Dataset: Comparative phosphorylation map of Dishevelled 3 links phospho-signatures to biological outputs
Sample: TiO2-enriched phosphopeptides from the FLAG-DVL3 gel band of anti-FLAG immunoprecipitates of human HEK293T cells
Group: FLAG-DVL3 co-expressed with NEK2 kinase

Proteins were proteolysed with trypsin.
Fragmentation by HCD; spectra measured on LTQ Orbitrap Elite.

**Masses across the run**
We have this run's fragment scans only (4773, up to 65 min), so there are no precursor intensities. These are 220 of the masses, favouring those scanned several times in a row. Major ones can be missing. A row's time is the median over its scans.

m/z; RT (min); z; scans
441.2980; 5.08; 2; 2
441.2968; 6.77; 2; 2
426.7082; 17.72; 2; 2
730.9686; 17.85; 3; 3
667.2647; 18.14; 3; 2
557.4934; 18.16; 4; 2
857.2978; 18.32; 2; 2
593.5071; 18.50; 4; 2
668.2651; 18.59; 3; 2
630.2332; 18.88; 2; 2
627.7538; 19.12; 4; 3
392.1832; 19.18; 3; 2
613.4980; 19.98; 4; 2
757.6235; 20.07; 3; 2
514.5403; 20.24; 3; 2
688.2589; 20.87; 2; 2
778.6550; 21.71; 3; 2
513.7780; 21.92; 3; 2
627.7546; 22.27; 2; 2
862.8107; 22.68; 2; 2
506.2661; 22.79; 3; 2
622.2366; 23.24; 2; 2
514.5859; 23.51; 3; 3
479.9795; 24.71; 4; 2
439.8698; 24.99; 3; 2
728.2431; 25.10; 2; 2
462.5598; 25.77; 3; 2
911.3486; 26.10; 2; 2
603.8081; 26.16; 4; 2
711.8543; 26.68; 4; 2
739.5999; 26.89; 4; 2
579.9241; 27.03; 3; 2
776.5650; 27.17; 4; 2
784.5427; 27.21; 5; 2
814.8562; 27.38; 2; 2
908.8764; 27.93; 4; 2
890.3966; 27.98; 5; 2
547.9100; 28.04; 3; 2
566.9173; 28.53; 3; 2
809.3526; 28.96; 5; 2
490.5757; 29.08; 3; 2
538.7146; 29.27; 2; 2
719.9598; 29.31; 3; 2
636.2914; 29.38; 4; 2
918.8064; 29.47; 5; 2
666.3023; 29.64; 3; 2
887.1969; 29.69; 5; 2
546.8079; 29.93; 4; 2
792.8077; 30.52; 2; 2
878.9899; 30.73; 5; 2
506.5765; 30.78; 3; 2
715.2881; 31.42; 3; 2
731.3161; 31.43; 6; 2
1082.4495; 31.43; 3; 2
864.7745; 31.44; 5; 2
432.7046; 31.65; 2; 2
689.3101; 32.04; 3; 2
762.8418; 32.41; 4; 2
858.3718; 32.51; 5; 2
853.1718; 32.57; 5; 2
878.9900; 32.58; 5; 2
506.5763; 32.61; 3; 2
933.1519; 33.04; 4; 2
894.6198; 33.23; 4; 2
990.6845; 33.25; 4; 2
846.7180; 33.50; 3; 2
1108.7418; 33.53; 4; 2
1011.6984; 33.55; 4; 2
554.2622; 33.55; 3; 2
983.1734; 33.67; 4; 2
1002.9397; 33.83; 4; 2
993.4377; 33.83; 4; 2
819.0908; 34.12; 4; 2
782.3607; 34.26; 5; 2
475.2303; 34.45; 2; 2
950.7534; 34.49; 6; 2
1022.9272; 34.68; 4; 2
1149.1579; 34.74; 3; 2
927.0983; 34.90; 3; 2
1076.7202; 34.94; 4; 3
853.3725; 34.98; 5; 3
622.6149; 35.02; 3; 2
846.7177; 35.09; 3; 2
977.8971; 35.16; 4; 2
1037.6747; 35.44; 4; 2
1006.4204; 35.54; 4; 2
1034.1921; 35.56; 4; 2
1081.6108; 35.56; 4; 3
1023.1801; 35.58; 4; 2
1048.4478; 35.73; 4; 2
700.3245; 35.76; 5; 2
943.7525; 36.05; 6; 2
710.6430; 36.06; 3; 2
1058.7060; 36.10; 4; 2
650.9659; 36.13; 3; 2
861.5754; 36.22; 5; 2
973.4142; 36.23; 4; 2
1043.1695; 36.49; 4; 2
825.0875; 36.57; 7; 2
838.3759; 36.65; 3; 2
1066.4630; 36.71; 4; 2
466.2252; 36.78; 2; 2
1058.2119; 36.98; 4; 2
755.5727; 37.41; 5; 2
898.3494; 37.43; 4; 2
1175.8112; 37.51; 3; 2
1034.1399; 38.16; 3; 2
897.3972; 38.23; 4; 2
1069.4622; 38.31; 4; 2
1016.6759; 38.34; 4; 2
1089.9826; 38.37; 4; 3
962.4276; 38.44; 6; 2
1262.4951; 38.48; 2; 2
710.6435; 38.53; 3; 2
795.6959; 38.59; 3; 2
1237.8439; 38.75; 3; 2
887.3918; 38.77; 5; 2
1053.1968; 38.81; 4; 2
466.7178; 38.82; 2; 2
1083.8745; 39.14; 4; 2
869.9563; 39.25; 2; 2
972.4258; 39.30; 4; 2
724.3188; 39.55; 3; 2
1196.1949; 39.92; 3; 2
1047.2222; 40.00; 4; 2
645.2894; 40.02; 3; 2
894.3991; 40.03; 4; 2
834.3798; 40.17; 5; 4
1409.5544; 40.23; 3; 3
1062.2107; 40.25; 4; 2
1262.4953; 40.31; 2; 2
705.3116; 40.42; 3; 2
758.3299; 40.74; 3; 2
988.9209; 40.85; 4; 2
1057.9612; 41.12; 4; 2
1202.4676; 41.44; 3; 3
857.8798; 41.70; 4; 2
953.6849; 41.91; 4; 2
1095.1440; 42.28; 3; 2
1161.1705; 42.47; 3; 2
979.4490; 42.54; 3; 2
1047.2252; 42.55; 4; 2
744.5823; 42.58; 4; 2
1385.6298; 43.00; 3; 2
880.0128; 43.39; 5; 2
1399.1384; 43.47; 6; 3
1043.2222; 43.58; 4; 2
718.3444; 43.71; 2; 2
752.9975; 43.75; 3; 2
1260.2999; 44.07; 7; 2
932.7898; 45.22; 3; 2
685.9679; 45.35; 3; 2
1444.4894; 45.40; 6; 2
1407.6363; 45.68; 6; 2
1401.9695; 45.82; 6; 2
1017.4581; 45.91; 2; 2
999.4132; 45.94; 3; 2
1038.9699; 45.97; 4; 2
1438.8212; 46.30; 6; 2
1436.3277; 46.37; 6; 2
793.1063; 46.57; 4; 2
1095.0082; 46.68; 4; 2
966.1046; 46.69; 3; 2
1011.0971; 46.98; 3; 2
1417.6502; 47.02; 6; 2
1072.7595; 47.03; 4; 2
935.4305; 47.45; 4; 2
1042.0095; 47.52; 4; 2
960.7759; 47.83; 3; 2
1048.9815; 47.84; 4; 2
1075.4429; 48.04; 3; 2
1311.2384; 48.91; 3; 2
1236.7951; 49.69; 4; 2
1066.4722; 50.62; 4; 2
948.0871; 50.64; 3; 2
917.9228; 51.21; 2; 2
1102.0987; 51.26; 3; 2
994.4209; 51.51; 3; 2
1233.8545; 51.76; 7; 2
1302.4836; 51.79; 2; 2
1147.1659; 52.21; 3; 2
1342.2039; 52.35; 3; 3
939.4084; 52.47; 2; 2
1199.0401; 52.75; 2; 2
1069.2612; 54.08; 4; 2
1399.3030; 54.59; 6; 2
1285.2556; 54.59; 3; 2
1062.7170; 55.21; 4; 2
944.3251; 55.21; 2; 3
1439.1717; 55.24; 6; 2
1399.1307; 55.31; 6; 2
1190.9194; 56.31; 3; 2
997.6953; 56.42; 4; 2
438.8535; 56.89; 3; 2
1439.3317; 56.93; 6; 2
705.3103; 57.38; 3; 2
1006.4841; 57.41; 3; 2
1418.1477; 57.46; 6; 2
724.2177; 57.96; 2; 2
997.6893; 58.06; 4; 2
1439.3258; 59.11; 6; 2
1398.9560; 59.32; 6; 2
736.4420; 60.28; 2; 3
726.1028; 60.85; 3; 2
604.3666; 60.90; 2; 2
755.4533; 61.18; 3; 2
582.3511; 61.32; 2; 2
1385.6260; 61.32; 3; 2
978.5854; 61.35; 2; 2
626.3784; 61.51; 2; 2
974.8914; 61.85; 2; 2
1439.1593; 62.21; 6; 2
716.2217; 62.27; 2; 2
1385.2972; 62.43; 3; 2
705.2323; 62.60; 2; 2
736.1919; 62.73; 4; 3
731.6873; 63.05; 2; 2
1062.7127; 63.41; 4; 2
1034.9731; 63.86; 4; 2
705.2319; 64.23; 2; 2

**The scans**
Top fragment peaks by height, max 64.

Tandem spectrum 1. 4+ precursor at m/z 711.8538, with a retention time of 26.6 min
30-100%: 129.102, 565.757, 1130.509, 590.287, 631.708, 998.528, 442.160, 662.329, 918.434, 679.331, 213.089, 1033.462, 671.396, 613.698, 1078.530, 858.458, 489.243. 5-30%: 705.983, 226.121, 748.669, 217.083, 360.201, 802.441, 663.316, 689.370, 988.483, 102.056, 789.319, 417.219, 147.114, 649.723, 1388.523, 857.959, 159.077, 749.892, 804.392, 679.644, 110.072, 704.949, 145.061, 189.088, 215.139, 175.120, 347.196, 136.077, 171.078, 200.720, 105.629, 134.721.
Leading candidate: KKEGVILTNESAASTGQPDNDVTEGQR
Match confidence: fairly high
From: RNA cytosine C(5)-methyltransferase NSUN2 (NSUN2, Q08J23)
Fragment ions:
ion	m/z
y1+	175.120
y3+	360.201
y4+	489.243
y5+	590.287
y6+	689.370
y7+	804.392
y8+	918.434
y9+	1033.462
y10+	1130.509
y10++	565.757
b2++	129.102
b17++	857.959
b21++	1078.530
int PDND	442.160
immonium E	102.056
b17++ M+1	858.458

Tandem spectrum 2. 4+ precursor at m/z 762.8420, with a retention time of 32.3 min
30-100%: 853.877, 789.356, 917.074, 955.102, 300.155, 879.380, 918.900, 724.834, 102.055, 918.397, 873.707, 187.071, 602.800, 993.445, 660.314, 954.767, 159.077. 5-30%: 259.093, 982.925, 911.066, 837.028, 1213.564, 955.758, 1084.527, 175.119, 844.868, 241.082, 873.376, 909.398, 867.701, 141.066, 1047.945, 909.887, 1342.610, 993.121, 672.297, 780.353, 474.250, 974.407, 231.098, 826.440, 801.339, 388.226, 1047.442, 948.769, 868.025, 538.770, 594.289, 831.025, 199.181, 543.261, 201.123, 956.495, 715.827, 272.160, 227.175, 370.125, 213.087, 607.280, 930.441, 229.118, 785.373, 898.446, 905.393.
Leading candidate: ADLLQREEEEEEEEDQEGDRETTIR
Match confidence: high
From: Periodic tryptophan protein 2 homolog (PWP2, Q15269)
Fragment ions:
ion	m/z
y1+	175.119
y6++	388.226
y8++	474.250
y9++	538.770
y10++	602.800
y11++	660.314
y12++	724.834
y13++	789.356
y14++	853.877
y15++	918.397
y16++	982.925
y17++	1047.442
y21+++	879.380
y22+++	917.074
y23+++	954.767
b2+	187.071
b3+	300.155
b7+	826.440
b9+	1084.527
b10+	1213.564
b11+	1342.610
y10-NH3++	594.289
y12-H2O++	715.827
y13-H2O++	780.353
y14-H2O++	844.868
y15-H2O++	909.398
y15-NH3++	909.887
y16-NH3++	974.407
a2+	159.077
a3+	272.160
int LL-CO	199.181
int DL-CO	201.123
int ET-H2O	213.087
int LL	227.175
int DL	229.118
int ET	231.098
int EE-H2O	241.082
int EE	259.093
immonium E	102.055
y15++ M+1	918.900
y23+++ M+1	955.102
y17++ M+1	1047.945

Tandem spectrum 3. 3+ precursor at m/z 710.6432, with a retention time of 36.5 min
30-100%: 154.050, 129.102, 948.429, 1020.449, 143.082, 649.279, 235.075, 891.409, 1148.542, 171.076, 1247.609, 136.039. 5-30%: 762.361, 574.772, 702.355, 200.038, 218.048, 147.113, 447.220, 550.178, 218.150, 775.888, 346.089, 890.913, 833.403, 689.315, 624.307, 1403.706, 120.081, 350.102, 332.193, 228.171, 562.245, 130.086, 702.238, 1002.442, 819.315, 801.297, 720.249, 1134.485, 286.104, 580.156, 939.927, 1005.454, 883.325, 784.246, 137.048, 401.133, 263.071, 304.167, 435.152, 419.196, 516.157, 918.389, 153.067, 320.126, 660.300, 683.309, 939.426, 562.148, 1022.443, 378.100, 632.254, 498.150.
Leading candidate: SM(+15.99)DDDFGVVKEEISDDNAK
Match confidence: high
From: Segment polarity protein dishevelled homolog DVL-3 (DVL3, Q92997)
Fragment ions:
ion	m/z
y1+	147.113
y2+	218.150
y3+	332.193
y4+	447.220
y5+	562.245
y6+	649.279
y7+	762.361
y8+	891.409
y9+	1020.449
y10+	1148.542
y10++	574.772
y11+	1247.609
y11++	624.307
y13+	1403.706
y13++	702.355
y14++	775.888
y15++	833.403
y16++	890.913
y17++	948.429
b2+	235.075
b3+	350.102
b5+	580.156
b7+	784.246
y1-H2O+	129.102
y1-NH3+	130.086
y6-NH3+	632.254
y9-H2O+	1002.442
y17-H2O++	939.426
b2-CH4SO+	171.076
b3-CH4SO+	286.104
b4-CH4SO+	401.133
b5-CH4SO+	516.157
b5-H2O+	562.148
b7-CH4SO+	720.249
b8-CH4SO+	819.315
b9-CH4SO+	918.389
precursor-CH4SO+++	689.315
int VK	228.171
int M(+15.99)D	263.071
int FGV	304.167
int DFG	320.126
int DDD	346.089
int M(+15.99)DD	378.100
int DFGV	419.196
int DDFG	435.152
immonium F	120.081
y17-H2O++ M+1	939.927

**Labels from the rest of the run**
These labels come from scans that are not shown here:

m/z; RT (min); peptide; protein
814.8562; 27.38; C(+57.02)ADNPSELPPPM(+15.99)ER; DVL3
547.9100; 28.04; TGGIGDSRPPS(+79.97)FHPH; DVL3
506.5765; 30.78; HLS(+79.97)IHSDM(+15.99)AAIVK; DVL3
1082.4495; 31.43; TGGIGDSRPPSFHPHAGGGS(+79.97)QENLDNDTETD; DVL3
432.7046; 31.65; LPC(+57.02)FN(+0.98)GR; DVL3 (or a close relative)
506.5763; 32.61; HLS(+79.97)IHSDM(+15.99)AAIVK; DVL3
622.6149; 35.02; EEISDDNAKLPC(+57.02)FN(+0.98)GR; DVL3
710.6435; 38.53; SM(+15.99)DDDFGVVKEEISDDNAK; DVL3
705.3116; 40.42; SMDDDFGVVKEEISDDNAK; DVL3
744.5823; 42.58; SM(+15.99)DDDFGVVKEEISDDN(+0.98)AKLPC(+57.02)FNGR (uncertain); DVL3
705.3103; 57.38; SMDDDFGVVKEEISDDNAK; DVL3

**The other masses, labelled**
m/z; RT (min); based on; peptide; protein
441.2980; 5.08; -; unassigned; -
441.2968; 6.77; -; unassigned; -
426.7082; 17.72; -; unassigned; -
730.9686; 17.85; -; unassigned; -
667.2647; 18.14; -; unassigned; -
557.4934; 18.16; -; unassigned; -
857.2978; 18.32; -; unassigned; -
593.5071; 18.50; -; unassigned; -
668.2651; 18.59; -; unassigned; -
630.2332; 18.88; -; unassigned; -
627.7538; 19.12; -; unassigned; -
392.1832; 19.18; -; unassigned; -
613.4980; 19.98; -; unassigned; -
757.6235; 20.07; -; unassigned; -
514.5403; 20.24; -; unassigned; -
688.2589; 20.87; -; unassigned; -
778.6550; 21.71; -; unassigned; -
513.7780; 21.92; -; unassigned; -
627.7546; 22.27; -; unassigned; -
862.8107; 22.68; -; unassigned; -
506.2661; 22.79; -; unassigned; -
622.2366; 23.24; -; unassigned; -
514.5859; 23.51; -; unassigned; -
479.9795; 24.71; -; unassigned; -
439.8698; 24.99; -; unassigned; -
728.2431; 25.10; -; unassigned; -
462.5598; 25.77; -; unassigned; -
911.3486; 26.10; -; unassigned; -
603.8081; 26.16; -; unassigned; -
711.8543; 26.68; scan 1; KKEGVILTNESAASTGQPDNDVTEGQR; NSUN2
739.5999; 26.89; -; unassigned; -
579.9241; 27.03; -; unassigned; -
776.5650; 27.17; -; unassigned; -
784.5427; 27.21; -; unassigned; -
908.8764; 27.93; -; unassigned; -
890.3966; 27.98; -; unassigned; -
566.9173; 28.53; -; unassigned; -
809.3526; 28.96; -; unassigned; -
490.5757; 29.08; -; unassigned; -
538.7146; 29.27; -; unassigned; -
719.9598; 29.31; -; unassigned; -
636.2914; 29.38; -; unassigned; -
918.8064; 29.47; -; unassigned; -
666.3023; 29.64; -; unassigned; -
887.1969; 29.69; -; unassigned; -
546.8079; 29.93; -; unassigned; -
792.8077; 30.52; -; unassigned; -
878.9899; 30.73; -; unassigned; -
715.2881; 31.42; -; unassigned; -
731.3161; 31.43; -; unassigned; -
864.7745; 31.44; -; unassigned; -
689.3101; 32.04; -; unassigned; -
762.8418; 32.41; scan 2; ADLLQREEEEEEEEDQEGDRETTIR; PWP2
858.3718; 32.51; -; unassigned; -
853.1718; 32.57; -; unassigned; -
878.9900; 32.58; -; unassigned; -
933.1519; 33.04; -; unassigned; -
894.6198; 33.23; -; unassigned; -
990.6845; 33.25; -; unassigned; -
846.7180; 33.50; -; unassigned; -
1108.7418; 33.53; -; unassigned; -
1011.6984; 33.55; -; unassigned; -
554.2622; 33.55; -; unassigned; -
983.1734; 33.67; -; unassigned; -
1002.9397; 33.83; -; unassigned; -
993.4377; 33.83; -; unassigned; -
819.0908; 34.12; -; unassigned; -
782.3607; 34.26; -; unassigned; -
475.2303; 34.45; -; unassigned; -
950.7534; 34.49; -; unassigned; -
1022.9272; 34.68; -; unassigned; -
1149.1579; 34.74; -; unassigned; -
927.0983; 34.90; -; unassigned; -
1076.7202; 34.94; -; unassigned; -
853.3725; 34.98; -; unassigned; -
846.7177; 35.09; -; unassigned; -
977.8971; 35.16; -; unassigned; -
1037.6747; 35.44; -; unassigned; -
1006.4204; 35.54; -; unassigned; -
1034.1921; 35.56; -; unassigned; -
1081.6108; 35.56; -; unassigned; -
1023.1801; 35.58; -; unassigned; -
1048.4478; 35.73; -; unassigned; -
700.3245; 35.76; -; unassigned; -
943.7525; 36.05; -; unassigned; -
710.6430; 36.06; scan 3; SM(+15.99)DDDFGVVKEEISDDNAK; DVL3
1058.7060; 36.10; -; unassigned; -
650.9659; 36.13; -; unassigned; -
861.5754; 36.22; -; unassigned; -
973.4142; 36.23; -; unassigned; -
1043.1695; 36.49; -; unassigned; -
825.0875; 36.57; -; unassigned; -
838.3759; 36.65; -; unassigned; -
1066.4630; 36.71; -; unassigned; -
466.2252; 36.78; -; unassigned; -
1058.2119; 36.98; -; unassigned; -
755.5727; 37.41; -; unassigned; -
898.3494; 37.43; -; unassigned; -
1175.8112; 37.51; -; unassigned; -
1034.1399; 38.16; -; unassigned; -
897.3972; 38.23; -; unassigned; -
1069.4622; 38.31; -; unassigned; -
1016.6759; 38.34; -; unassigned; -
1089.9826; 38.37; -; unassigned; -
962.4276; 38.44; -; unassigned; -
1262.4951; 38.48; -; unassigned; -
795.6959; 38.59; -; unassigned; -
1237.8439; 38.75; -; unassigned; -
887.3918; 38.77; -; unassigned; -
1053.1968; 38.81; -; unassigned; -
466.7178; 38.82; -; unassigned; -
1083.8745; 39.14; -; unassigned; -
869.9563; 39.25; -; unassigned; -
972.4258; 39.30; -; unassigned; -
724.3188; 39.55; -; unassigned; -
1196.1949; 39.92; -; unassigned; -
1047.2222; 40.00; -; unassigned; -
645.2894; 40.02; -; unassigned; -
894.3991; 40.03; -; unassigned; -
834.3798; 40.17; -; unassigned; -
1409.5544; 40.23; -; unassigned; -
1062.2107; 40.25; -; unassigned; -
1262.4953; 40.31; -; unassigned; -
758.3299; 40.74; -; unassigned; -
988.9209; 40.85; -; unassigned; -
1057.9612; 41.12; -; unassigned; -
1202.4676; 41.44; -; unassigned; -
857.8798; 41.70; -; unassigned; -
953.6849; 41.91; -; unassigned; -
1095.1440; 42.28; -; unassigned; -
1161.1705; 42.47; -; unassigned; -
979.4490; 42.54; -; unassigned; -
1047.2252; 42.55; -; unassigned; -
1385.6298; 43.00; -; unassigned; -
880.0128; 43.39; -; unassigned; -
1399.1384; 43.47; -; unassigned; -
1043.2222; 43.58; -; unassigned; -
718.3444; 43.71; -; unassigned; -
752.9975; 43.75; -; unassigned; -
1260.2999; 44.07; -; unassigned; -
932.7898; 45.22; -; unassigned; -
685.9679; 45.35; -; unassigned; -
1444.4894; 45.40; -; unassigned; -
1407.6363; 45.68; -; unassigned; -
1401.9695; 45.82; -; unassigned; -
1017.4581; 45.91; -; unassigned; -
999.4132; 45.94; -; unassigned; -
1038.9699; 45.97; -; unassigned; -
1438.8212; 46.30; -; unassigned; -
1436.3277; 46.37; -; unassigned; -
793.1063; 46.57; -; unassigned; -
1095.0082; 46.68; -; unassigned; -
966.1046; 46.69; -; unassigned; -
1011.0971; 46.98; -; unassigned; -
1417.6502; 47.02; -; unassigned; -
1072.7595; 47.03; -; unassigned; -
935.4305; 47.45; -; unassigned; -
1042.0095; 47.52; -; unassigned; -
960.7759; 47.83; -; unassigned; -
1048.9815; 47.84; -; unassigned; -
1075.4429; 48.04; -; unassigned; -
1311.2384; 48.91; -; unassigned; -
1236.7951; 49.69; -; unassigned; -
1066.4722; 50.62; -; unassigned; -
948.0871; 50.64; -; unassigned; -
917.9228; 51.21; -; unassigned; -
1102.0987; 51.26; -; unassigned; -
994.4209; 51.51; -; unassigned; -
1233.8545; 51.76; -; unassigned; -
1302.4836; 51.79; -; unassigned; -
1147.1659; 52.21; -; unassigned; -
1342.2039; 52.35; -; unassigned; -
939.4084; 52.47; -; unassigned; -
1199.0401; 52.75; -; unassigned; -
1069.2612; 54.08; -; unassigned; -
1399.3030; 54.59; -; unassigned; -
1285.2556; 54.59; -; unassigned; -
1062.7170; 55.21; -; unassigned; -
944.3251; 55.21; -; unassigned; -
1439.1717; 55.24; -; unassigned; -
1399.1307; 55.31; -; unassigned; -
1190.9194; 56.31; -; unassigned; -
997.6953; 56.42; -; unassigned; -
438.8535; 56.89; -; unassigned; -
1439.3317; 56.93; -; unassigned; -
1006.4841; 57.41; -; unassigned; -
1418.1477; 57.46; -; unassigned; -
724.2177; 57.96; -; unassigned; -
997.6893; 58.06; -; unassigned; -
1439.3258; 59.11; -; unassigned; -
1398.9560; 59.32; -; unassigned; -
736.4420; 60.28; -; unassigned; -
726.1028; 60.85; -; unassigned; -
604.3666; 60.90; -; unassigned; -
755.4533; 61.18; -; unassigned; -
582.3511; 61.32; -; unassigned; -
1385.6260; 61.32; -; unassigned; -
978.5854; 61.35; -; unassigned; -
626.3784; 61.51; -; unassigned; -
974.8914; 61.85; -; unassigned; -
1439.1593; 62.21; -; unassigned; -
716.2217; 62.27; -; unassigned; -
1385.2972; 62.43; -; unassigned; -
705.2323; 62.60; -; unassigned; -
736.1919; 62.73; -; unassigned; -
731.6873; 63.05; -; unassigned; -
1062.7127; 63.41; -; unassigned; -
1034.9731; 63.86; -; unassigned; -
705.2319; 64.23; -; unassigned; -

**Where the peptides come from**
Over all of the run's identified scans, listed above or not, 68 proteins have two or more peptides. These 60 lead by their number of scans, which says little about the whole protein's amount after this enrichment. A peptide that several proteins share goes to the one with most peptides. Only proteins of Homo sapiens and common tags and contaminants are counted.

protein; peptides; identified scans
Segment polarity protein dishevelled homolog DVL-3 (DVL3, Q92997); 68; 170
Calnexin (CANX, P27824); 11; 16
Heterogeneous nuclear ribonucleoprotein U-like protein 1 (HNRNPUL1, Q9BUJ2); 14; 14
Keratin, type I cytoskeletal 10 (KRT10, P13645), a common contaminant; 11; 12
Nucleolar RNA helicase 2 (DDX21, Q9NR30); 9; 12
Heat shock 70 kDa protein 4 (HSPA4, P34932); 7; 12
Keratin, type II cytoskeletal 1 (KRT1, P04264), a common contaminant; 11; 11
Endoplasmin (HSP90B1, P14625); 10; 11
Dermcidin (DCD, P81605), a common contaminant; 9; 9
Keratin, type I cytoskeletal 9 (KRT9, P35527), a common contaminant; 8; 9
Nucleolin (NCL, P19338); 7; 8
Kinesin-like protein KIF2A (KIF2A, O00139); 7; 7
Staphylococcal nuclease domain-containing protein 1 (SND1, Q7KZF4); 5; 7
Trypsin (P00761, Sus scrofa), a common contaminant; 6; 6
Protein MCM10 homolog (MCM10, Q7L590); 5; 5
Pre-mRNA-processing factor 6 (PRPF6, O94906); 5; 5
Elongation factor 2 (EEF2, P13639); 5; 5
Chymotrypsinogen A (P00766, Bos taurus), a common contaminant; 5; 5
RNA cytosine C(5)-methyltransferase NSUN2 (NSUN2, Q08J23); 4; 5
YTH domain-containing protein 1 (YTHDC1, Q96MU7); 4; 5
Alpha-S1-casein (CSN1S1, P02662, Bos taurus), a common contaminant; 4; 5
N-alpha-acetyltransferase 15, NatA auxiliary subunit (NAA15, Q9BXJ9); 3; 5
Splicing factor, proline- and glutamine-rich (SFPQ, P23246); 3; 5
DNA replication licensing factor MCM3 (MCM3, P25205); 4; 4
Neutral alpha-glucosidase AB (GANAB, Q14697); 4; 4
Cell division cycle 5-like protein (CDC5L, Q99459); 4; 4
Interleukin enhancer-binding factor 3 (ILF3, Q12906); 4; 4
DNA topoisomerase 1 (TOP1, P11387); 4; 4
C-1-tetrahydrofolate synthase, cytoplasmic (MTHFD1, P11586); 4; 4
AP-2 complex subunit beta (AP2B1, P63010); 4; 4
26S proteasome non-ATPase regulatory subunit 2 (PSMD2, Q13200); 3; 4
Sodium/potassium-transporting ATPase subunit alpha-1 (ATP1A1, P05023); 3; 3
AP-2 complex subunit alpha-2 (AP2A2, O94973); 3; 3
Calmodulin-like protein 5 (CALML5, Q9NZT1), a common contaminant; 3; 3
ATP-dependent RNA helicase DDX54 (DDX54, Q8TDD1); 3; 3
Poly [ADP-ribose] polymerase 1 (PARP1, P09874); 3; 3
Zinc phosphodiesterase ELAC protein 2 (ELAC2, Q9BQ52); 3; 3
Lon protease homolog, mitochondrial (LONP1, P36776); 3; 3
Exportin-2 (CSE1L, P55060); 3; 3
DNA replication licensing factor MCM4 (MCM4, P33991); 3; 3
ATP-dependent DNA/RNA helicase DHX36 (DHX36, Q9H2U1); 3; 3
Keratin, type II cytoskeletal 2 epidermal (KRT2, P35908), a common contaminant; 3; 3
DNA replication licensing factor MCM6 (MCM6, Q14566); 3; 3
Beta-lactoglobulin (LGB, P02754, Bos taurus), a common contaminant; 3; 3
Probable ATP-dependent RNA helicase DDX23 (DDX23, Q9BUQ8); 2; 3
Transitional endoplasmic reticulum ATPase (VCP, P55072); 2; 3
Periodic tryptophan protein 2 homolog (PWP2, Q15269); 2; 3
Cold shock domain-containing protein E1 (CSDE1, O75534); 2; 2
La-related protein 4B (LARP4B, Q92615); 2; 2
RNA-binding protein 15 (RBM15, Q96T37); 2; 2
Serine/arginine repetitive matrix protein 2 (SRRM2, Q9UQ35); 2; 2
Golgin subfamily A member 4 (GOLGA4, Q13439); 2; 2
ATP-binding cassette sub-family F member 1 (ABCF1, Q8NE71); 2; 2
Coatomer subunit beta' (COPB2, P35606); 2; 2
Alanine--tRNA ligase, cytoplasmic (AARS1, P49588); 2; 2
Heat shock protein 105 kDa (HSPH1, Q92598); 2; 2
General transcription and DNA repair factor IIH helicase/translocase subunit XPB (ERCC3, P19447); 2; 2
Elongin-A (ELOA, Q14241); 2; 2
Protein S100-A9 (S100A9, P06702); 2; 2
Serrate RNA effector molecule homolog (SRRT, Q9BXP5); 2; 2